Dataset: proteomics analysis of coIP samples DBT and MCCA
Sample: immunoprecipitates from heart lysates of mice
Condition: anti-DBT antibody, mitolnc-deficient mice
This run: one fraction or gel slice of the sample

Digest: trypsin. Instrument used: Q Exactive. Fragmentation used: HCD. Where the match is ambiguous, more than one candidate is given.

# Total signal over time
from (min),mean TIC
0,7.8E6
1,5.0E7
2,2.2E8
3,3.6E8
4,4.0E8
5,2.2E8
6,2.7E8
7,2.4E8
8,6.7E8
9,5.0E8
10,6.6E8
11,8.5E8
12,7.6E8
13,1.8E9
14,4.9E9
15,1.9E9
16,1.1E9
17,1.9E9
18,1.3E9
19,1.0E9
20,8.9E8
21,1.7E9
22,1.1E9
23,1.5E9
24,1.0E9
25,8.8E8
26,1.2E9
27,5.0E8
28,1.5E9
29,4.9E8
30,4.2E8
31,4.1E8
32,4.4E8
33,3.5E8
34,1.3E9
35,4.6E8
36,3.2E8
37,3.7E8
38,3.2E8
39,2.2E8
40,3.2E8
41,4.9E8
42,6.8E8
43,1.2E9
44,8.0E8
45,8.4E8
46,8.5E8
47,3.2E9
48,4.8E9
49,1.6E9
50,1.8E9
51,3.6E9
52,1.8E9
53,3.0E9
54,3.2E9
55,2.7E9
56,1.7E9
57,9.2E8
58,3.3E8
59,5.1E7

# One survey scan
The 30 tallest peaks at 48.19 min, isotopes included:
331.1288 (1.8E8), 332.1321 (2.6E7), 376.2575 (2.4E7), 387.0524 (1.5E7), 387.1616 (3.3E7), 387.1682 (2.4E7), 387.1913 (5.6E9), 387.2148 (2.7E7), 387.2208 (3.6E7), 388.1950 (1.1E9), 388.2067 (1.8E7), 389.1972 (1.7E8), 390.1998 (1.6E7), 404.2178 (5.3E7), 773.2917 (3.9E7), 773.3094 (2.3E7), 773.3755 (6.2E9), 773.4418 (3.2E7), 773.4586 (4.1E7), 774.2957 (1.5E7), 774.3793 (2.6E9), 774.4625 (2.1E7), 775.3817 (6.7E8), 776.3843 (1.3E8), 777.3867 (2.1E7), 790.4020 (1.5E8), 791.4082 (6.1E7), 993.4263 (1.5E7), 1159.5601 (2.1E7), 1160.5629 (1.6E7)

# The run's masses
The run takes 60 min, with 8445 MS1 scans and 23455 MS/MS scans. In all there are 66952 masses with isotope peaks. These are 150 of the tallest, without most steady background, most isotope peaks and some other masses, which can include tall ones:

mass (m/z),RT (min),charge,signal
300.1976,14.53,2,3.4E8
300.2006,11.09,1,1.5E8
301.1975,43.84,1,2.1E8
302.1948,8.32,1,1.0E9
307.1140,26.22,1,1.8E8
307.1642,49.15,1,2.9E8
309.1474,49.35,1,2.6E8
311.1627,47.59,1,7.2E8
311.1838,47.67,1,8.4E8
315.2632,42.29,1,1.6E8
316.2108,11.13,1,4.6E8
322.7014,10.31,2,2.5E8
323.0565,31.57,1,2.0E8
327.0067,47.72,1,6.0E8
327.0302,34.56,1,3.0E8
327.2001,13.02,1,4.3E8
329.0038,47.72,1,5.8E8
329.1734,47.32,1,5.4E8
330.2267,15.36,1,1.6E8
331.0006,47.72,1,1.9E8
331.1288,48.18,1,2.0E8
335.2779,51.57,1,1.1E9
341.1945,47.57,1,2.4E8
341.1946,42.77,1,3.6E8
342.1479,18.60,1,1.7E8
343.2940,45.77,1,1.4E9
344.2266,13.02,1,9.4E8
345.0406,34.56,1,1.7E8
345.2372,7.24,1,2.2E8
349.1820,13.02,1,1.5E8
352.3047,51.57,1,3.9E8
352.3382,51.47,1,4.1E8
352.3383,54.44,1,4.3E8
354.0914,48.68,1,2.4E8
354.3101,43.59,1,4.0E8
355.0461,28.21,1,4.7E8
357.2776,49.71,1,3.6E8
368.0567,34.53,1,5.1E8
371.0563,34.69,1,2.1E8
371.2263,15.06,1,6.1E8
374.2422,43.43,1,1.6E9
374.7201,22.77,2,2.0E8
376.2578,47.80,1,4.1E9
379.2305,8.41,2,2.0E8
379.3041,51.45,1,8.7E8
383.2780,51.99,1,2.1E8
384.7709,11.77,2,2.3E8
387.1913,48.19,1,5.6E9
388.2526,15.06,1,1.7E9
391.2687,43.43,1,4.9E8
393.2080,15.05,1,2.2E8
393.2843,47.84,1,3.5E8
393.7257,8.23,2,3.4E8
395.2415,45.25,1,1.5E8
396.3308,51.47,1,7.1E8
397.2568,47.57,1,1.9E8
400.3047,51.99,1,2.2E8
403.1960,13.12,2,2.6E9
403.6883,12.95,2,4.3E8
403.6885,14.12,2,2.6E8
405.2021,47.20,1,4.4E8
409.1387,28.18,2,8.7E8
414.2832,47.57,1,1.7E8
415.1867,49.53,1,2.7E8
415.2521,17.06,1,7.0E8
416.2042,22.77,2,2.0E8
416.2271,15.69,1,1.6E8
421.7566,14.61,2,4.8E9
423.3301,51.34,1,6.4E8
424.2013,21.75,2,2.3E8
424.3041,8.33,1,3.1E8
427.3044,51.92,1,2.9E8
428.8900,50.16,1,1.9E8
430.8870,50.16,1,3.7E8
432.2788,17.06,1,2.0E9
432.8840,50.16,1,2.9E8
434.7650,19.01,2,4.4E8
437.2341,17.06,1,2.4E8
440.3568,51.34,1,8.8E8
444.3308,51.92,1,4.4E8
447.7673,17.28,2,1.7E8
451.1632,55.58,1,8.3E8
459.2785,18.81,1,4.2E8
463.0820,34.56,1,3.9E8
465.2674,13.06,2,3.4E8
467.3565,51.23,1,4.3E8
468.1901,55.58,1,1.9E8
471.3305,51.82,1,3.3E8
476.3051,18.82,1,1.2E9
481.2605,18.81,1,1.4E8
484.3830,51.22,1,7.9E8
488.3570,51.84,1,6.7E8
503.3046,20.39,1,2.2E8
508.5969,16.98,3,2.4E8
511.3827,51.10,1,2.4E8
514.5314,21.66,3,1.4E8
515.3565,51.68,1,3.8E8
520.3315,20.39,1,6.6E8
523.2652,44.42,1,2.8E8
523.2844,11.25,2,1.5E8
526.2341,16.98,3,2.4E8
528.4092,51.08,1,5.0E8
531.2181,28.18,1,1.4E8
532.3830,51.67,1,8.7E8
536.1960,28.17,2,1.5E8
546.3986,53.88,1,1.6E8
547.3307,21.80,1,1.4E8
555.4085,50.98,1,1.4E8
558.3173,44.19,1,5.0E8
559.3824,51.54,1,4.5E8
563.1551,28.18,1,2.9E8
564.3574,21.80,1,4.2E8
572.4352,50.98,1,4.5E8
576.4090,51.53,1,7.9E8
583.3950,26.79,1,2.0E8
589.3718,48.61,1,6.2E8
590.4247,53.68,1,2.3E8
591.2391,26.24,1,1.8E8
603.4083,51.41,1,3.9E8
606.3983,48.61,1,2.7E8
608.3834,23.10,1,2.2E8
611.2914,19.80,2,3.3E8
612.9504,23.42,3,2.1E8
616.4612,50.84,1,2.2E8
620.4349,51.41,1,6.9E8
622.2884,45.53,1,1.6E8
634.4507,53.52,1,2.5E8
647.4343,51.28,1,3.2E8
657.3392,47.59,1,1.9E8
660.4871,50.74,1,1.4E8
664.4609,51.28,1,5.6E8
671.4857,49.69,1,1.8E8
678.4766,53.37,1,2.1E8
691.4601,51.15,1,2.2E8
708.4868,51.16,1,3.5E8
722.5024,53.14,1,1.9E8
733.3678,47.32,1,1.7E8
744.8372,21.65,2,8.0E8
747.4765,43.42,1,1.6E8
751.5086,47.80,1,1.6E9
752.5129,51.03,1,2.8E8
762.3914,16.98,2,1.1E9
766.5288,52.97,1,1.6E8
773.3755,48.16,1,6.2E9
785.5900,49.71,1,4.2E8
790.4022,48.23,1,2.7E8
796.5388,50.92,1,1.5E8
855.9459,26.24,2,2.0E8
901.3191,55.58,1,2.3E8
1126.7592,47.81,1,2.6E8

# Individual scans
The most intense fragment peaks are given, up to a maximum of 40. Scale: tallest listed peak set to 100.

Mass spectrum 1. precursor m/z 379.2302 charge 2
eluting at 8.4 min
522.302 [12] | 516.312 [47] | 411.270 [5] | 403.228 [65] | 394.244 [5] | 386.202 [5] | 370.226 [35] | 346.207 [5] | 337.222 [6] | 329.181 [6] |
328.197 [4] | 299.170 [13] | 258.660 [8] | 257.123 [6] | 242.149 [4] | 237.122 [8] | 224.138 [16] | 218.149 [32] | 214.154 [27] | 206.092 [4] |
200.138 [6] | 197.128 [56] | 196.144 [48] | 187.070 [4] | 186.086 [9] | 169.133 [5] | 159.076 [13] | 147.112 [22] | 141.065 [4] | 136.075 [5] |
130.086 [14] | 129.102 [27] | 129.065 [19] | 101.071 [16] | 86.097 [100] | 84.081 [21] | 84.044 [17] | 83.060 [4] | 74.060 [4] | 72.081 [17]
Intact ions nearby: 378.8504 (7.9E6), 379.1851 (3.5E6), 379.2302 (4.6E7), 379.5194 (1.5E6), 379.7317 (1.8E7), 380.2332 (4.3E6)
Top hit: QILGQAK
Est. probability: 0.99
Alternative assignments: n/a
Protein: Cytochrome c oxidase subunit NDUFA4 (Ndufa4, Q62425)
What each peak is:
| m/z | ion |
|---|---|
| 86.097 | imm(L/I) |
| 403.228 | y_4 |
| 516.312 | y_5 |
| 370.226 | prec-H2O++ |
| 218.149 | y_2 |
| 214.154 | a_2 |
| 129.102 | y_1-H2O |
| 147.112 | y_1 |
| 84.081 | imm(K-NH3) |
| 84.044 | imm(Q-NH3) |
| 224.138 | b_2-H2O |
| 101.071 | a_1 |
| 130.086 | y_1-NH3 |
| 299.170 | internal LGQ |
| 522.302 | b_5-H2O |
| 186.086 | internal GQ |
| 258.660 | y_5++ |
| 337.222 | b_3-H2O |
| 329.181 | y_3-NH3 |
| 257.123 | internal GQA |
| 200.138 | y_2-H2O |
| 386.202 | y_4-NH3 |
| 346.207 | y_3 |
| 394.244 | b_4-H2O |
| 328.197 | y_3-H2O |
| 242.149 | b_2 |

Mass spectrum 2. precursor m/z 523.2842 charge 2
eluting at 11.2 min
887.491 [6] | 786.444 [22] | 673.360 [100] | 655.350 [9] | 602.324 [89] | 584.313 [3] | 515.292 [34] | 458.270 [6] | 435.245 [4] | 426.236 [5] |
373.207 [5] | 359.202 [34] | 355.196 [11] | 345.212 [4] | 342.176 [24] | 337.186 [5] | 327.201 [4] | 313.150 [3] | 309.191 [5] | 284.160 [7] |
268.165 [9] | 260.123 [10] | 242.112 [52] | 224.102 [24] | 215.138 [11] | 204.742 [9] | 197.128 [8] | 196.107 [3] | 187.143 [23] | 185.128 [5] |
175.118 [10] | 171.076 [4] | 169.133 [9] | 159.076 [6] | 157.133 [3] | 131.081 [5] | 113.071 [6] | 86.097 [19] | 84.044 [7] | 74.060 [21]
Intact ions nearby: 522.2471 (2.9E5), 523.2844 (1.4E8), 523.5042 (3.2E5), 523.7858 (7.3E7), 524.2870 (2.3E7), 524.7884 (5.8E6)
Top hit: ASTLASGVPSR
Est. probability: 0.99
Alternative assignments: n/a
What each peak is:
| m/z | ion |
|---|---|
| 673.360 | y_7 |
| 602.324 | y_6 |
| 242.112 | b_3-H2O |
| 515.292 | y_5 |
| 359.202 | y_3 |
| 342.176 | y_3-NH3 |
| 187.143 | internal TL-CO |
| 786.444 | y_8 |
| 74.060 | imm(T) |
| 86.097 | imm(L/I) |
| 355.196 | b_4-H2O |
| 215.138 | internal TL |
| 260.123 | b_3 |
| 175.118 | y_1 |
| 655.350 | y_7-H2O |
| 169.133 | internal VP-CO |
| 197.128 | internal VP |
| 284.160 | internal VPS |
| 159.076 | b_2 |
| 458.270 | y_4 |
| 887.491 | y_9 |
| 373.207 | b_4 |
| 185.128 | internal LA |
| 131.081 | a_2 |
| 426.236 | b_5-H2O |
| 337.186 | y_7++ |
| 435.245 | y_9-H2O++ |
| 345.212 | a_4 |
| 584.313 | y_6-H2O |
| 157.133 | internal LA-CO |

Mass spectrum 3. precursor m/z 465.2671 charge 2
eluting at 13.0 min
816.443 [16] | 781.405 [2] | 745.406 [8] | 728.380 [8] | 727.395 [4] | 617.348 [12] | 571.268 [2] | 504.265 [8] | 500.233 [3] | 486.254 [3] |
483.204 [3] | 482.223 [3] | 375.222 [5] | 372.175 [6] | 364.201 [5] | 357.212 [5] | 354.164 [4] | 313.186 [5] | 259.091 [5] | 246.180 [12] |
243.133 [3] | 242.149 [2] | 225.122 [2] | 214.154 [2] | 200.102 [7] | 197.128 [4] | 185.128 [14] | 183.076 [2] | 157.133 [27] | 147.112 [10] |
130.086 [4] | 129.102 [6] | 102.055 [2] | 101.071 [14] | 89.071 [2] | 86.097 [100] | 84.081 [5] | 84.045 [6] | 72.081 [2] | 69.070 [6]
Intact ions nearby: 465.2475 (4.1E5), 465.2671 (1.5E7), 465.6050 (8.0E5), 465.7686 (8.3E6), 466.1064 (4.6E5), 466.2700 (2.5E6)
Top hit: IAQLEEVK
Est. probability: 0.99
Alternative assignments: n/a
Protein: ATP synthase peripheral stalk subunit b, mitochondrial (Atp5pb, Q9CQQ7)
What each peak is:
| m/z | ion |
|---|---|
| 86.097 | imm(L/I) |
| 157.133 | a_2 |
| 816.443 | y_7 |
| 101.071 | imm(Q) |
| 185.128 | b_2 |
| 246.180 | y_2 |
| 617.348 | y_5 |
| 147.112 | y_1 |
| 504.265 | y_4 |
| 745.406 | y_6 |
| 728.380 | y_6-NH3 |
| 200.102 | internal AQ |
| 129.102 | y_1-H2O |
| 84.045 | imm(E-H2O) |
| 372.175 | internal LEE |
| 84.081 | imm(K-NH3) |
| 375.222 | y_3 |
| 357.212 | y_3-H2O |
| 364.201 | y_6-H2O++ |
| 313.186 | b_3 |
| 259.091 | internal EE |
| 130.086 | y_1-NH3 |
| 354.164 | internal LEE-H2O |
| 727.395 | y_6-H2O |
| 243.133 | internal LE |
| 486.254 | y_4-H2O |
| 500.233 | internal QLEE |
| 225.122 | internal LE-H2O |
| 102.055 | imm(E) |
| 72.081 | imm(V) |
| 214.154 | internal QL-CO |
| 242.149 | internal QL |

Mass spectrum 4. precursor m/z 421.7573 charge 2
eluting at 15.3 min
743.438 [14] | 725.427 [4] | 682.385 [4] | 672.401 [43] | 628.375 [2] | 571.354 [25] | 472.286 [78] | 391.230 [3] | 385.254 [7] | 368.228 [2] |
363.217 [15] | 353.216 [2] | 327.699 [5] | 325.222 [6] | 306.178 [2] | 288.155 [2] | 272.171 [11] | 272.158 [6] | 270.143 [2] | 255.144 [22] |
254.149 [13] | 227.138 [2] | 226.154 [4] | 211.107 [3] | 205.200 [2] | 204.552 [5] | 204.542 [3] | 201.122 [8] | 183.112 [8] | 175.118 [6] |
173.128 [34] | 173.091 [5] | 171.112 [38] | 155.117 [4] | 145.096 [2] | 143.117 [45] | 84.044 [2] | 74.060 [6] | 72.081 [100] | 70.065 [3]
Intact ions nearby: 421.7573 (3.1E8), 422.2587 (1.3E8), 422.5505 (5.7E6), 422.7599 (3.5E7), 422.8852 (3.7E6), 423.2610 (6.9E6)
Top hit: VATVSLPR
Est. probability: 0.99
Alternative assignments: n/a
Protein: Trypsin (P00761, Sus scrofa), a common contaminant
What each peak is:
| m/z | ion |
|---|---|
| 72.081 | imm(V) |
| 472.286 | y_4 |
| 143.117 | a_2 |
| 672.401 | y_6 |
| 171.112 | b_2 |
| 173.128 | internal TV-CO |
| 255.144 | y_2-NH3 |
| 363.217 | y_7-H2O++ |
| 743.438 | y_7 |
| 254.149 | b_3-H2O |
| 272.171 | y_2 |
| 201.122 | internal TV |
| 183.112 | internal TV-H2O |
| 385.254 | y_3 |
| 74.060 | imm(T) |
| 175.118 | y_1 |
| 272.158 | b_3 |
| 327.699 | y_6-H2O++ |
| 173.091 | internal AT |
| 725.427 | y_7-H2O |
| 70.065 | imm(P) |
| 145.096 | internal AT-CO |
| 270.143 | internal TVS-H2O |
| 353.216 | b_4-H2O |
| 288.155 | internal TVS |
| 368.228 | y_3-NH3 |

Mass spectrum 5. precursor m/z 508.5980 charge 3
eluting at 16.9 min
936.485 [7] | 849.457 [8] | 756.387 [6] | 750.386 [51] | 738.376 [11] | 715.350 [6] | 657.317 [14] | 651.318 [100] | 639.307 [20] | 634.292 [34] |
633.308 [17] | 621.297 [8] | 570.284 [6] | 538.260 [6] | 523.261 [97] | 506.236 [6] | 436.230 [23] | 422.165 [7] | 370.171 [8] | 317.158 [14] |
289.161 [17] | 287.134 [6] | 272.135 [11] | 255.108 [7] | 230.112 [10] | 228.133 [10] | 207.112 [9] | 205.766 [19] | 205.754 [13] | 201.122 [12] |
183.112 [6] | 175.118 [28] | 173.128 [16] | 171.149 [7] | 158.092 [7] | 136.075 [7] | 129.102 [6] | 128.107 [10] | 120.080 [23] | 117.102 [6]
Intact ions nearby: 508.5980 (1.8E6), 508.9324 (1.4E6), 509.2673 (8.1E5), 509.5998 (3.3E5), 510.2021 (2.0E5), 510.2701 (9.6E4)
Top hit: VTQGTTSVVQSFNR
Est. probability: 0.99
Alternative assignments: n/a
What each peak is:
| m/z | ion |
|---|---|
| 651.318 | y_5 |
| 523.261 | y_4 |
| 750.386 | y_6 |
| 634.292 | y_5-NH3 |
| 175.118 | y_1 |
| 120.080 | imm(F) |
| 436.230 | y_3 |
| 633.308 | y_5-H2O |
| 289.161 | y_2 |
| 173.128 | a_2 |
| 317.158 | y_5-H2O++ |
| 657.317 | b_7-H2O |
| 201.122 | b_2 |
| 272.135 | y_2-NH3 |
| 230.112 | internal TQ |
| 228.133 | internal VQ |
| 849.457 | y_7 |
| 936.485 | y_8 |
| 158.092 | y_1-NH3 |
| 506.236 | y_4-NH3 |
| 287.134 | internal TQG |
| 756.387 | b_8-H2O |
| 183.112 | b_2-H2O |
| 570.284 | b_6-H2O |

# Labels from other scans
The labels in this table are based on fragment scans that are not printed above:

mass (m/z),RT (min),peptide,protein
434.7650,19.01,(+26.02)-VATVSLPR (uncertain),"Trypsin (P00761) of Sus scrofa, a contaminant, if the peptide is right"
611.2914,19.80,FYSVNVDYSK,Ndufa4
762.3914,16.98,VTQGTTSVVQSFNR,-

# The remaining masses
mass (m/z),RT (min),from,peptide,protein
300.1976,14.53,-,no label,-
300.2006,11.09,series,"probably an ethoxylated polymer, one of a series 44.026 Da apart in neutral mass",-
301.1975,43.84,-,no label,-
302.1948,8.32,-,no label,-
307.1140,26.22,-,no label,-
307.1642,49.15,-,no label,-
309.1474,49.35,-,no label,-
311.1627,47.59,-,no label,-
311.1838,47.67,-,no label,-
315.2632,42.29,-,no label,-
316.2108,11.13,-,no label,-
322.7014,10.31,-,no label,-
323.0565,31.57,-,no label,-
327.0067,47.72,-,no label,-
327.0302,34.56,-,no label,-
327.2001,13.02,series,"probably an ethoxylated polymer, one of a series 44.026 Da apart in neutral mass",-
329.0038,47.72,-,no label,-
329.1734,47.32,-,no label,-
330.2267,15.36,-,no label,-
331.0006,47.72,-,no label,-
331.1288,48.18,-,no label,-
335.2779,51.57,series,"probably an ethoxylated polymer, one of a series 44.026 Da apart in neutral mass",-
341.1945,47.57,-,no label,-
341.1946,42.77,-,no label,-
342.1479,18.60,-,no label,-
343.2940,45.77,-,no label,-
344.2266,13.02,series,"probably an ethoxylated polymer, one of a series 44.026 Da apart in neutral mass",-
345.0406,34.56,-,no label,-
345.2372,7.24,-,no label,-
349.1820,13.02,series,"probably an ethoxylated polymer, one of a series 44.026 Da apart in neutral mass",-
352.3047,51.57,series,"probably an ethoxylated polymer, one of a series 44.026 Da apart in neutral mass",-
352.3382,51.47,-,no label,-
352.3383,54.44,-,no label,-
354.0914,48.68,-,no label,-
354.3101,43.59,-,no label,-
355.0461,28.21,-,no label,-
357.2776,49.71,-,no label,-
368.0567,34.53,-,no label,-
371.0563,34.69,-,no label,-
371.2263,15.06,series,"probably an ethoxylated polymer, one of a series 44.026 Da apart in neutral mass",-
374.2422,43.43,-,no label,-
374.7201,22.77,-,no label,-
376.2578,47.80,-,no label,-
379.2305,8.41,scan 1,QILGQAK,Ndufa4
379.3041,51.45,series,"probably an ethoxylated polymer, one of a series 44.026 Da apart in neutral mass",-
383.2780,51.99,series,"probably an ethoxylated polymer, one of a series 44.026 Da apart in neutral mass",-
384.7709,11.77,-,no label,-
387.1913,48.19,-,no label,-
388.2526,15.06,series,"probably an ethoxylated polymer, one of a series 44.026 Da apart in neutral mass",-
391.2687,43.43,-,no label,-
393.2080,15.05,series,"probably an ethoxylated polymer, one of a series 44.026 Da apart in neutral mass",-
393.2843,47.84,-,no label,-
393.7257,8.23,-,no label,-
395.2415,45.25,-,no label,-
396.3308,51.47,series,"probably an ethoxylated polymer, one of a series 44.026 Da apart in neutral mass",-
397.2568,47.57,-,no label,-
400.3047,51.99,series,"probably an ethoxylated polymer, one of a series 44.026 Da apart in neutral mass",-
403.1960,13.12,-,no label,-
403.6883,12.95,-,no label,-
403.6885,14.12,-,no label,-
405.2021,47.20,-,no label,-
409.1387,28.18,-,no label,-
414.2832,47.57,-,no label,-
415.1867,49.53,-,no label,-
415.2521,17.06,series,"probably an ethoxylated polymer, one of a series 44.026 Da apart in neutral mass",-
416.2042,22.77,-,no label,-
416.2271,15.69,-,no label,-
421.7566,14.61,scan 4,VATVSLPR,"Trypsin (P00761) of Sus scrofa, a contaminant"
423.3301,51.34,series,"probably an ethoxylated polymer, one of a series 44.026 Da apart in neutral mass",-
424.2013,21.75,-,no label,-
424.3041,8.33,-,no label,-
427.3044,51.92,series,"probably an ethoxylated polymer, one of a series 44.026 Da apart in neutral mass",-
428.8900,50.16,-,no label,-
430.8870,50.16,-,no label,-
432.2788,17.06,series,"probably an ethoxylated polymer, one of a series 44.026 Da apart in neutral mass",-
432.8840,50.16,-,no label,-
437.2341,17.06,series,"probably an ethoxylated polymer, one of a series 44.026 Da apart in neutral mass",-
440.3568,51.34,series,"probably an ethoxylated polymer, one of a series 44.026 Da apart in neutral mass",-
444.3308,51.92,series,"probably an ethoxylated polymer, one of a series 44.026 Da apart in neutral mass",-
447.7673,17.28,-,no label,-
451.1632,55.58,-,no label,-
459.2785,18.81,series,"probably an ethoxylated polymer, one of a series 44.026 Da apart in neutral mass",-
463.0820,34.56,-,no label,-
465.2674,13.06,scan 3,IAQLEEVK,Atp5pb
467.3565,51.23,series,"probably an ethoxylated polymer, one of a series 44.026 Da apart in neutral mass",-
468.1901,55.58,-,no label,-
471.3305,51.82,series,"probably an ethoxylated polymer, one of a series 44.026 Da apart in neutral mass",-
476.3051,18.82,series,"probably an ethoxylated polymer, one of a series 44.026 Da apart in neutral mass",-
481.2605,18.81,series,"probably an ethoxylated polymer, one of a series 44.026 Da apart in neutral mass",-
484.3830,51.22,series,"probably an ethoxylated polymer, one of a series 44.026 Da apart in neutral mass",-
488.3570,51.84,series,"probably an ethoxylated polymer, one of a series 44.026 Da apart in neutral mass",-
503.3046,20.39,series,"probably an ethoxylated polymer, one of a series 44.026 Da apart in neutral mass",-
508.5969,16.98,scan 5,VTQGTTSVVQSFNR,-
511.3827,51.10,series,"probably an ethoxylated polymer, one of a series 44.026 Da apart in neutral mass",-
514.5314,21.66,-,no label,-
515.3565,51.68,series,"probably an ethoxylated polymer, one of a series 44.026 Da apart in neutral mass",-
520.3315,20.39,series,"probably an ethoxylated polymer, one of a series 44.026 Da apart in neutral mass",-
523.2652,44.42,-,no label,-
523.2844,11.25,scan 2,ASTLASGVPSR,-
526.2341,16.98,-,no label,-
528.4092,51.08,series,"probably an ethoxylated polymer, one of a series 44.026 Da apart in neutral mass",-
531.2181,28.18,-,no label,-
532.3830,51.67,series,"probably an ethoxylated polymer, one of a series 44.026 Da apart in neutral mass",-
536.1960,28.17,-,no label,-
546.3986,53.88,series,"probably an ethoxylated polymer, one of a series 44.026 Da apart in neutral mass",-
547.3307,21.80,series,"probably an ethoxylated polymer, one of a series 44.026 Da apart in neutral mass",-
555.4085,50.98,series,"probably an ethoxylated polymer, one of a series 44.026 Da apart in neutral mass",-
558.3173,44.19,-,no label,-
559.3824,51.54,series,"probably an ethoxylated polymer, one of a series 44.026 Da apart in neutral mass",-
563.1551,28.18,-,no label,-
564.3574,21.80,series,"probably an ethoxylated polymer, one of a series 44.026 Da apart in neutral mass",-
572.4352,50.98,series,"probably an ethoxylated polymer, one of a series 44.026 Da apart in neutral mass",-
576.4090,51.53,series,"probably an ethoxylated polymer, one of a series 44.026 Da apart in neutral mass",-
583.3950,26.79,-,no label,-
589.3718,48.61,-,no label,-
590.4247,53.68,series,"probably an ethoxylated polymer, one of a series 44.026 Da apart in neutral mass",-
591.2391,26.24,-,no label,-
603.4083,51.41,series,"probably an ethoxylated polymer, one of a series 44.026 Da apart in neutral mass",-
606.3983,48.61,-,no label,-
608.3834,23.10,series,"probably an ethoxylated polymer, one of a series 44.026 Da apart in neutral mass",-
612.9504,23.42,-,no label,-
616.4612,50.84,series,"probably an ethoxylated polymer, one of a series 44.026 Da apart in neutral mass",-
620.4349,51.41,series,"probably an ethoxylated polymer, one of a series 44.026 Da apart in neutral mass",-
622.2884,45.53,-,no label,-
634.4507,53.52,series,"probably an ethoxylated polymer, one of a series 44.026 Da apart in neutral mass",-
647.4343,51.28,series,"probably an ethoxylated polymer, one of a series 44.026 Da apart in neutral mass",-
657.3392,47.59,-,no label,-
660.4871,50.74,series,"probably an ethoxylated polymer, one of a series 44.026 Da apart in neutral mass",-
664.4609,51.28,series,"probably an ethoxylated polymer, one of a series 44.026 Da apart in neutral mass",-
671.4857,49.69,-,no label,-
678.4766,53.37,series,"probably an ethoxylated polymer, one of a series 44.026 Da apart in neutral mass",-
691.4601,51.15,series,"probably an ethoxylated polymer, one of a series 44.026 Da apart in neutral mass",-
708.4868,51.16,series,"probably an ethoxylated polymer, one of a series 44.026 Da apart in neutral mass",-
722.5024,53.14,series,"probably an ethoxylated polymer, one of a series 44.026 Da apart in neutral mass",-
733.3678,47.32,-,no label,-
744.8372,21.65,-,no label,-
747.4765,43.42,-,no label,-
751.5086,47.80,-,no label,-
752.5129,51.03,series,"probably an ethoxylated polymer, one of a series 44.026 Da apart in neutral mass",-
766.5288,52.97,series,"probably an ethoxylated polymer, one of a series 44.026 Da apart in neutral mass",-
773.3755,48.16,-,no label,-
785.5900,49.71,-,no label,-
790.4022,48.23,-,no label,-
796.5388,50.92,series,"probably an ethoxylated polymer, one of a series 44.026 Da apart in neutral mass",-
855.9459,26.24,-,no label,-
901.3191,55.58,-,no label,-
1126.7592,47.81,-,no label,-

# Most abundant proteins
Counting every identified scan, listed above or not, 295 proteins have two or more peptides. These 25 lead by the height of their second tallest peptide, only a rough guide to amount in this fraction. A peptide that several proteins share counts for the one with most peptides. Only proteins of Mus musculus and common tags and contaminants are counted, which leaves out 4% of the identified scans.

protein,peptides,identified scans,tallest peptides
"Cytochrome c oxidase subunit NDUFA4 (Ndufa4, Q62425)",9,72,3.3E8 2.0E8 1.4E8
"Alpha-crystallin B chain (Cryab, P23927)",15,56,1.1E8 8.5E7 6.8E7
"Trypsin (P00761, Sus scrofa), a common contaminant",10,80,4.8E9 6.9E7 8.1E6
"Keratin, type II cytoskeletal 1 (KRT1, P04264, Homo sapiens), a common contaminant",43,101,8.2E7 6.5E7 6.1E7
"Beta-globin (Hbb-bs, A8DUK4)",13,46,6.3E7 6.2E7 3.0E7
"Keratin, type I cytoskeletal 10 (KRT10, P13645, Homo sapiens), a common contaminant",39,87,1.4E8 6.0E7 5.1E7
"ATP synthase peripheral stalk subunit OSCP, mitochondrial (Atp5po, Q9DB20)",15,71,6.7E7 5.9E7 5.7E7
"Hemoglobin subunit alpha (Hba, P01942)",10,39,6.2E7 5.8E7 2.1E7
"Albumin (ALB, P02769, Bos taurus), a common contaminant",40,114,6.6E7 5.3E7 5.2E7
"ATP synthase peripheral stalk subunit b, mitochondrial (Atp5pb, Q9CQQ7)",15,52,3.4E8 5.1E7 3.2E7
"Myoglobin (Mb, P04247)",12,43,1.2E8 4.5E7 2.3E7
"Immunoglobulin G-binding protein G (spg, P06654, Streptococcus sp.), a common contaminant",12,39,5.7E7 3.6E7 1.4E7
"Cytochrome b-c1 complex subunit 8 (Uqcrq, Q9CQ69)",7,16,5.1E7 3.3E7 3.1E7
"Histone H4 (H4c1, P62806)",6,16,3.4E7 3.3E7 2.1E7
"Keratin, type II cytoskeletal 2 epidermal (KRT2, P35908, Homo sapiens), a common contaminant",25,39,3.3E7 2.9E7 2.8E7
"Histone H2B type 1-C/E/G (H2bc4, Q6ZWY9) (or a close relative)",6,15,3.9E7 2.7E7 1.3E7
"ADP/ATP translocase 1 (Slc25a4, P48962)",16,21,3.7E7 2.6E7 1.6E7
"Peroxiredoxin-1 (Prdx1, P35700)",12,20,3.2E7 2.6E7 1.8E7
"Histone H3.3 (H3-3a, P84244) (or a close relative)",5,7,6.1E7 2.3E7 5.8E6
"Keratin, type I cytoskeletal 14 (KRT14, P02533, Homo sapiens), a common contaminant",19,32,2.2E7 2.0E7 1.1E7
"Cysteine and glycine-rich protein 3 (Csrp3, P50462)",11,31,3.1E7 2.0E7 1.2E7
"Mitochondrial pyruvate carrier 2 (Mpc2, Q9D023)",9,33,2.6E7 1.9E7 1.3E7
"ATP synthase peripheral stalk subunit d, mitochondrial (Atp5pd, Q9DCX2)",11,27,3.8E7 1.9E7 1.8E7
"Histone H2A type 2-A (Hist2h2aa1, Q6GSS7) (or a close relative)",4,10,2.0E7 1.9E7 1.8E6
"Keratin, type I cytoskeletal 9 (KRT9, P35527, Homo sapiens), a common contaminant",18,32,2.0E7 1.6E7 1.3E7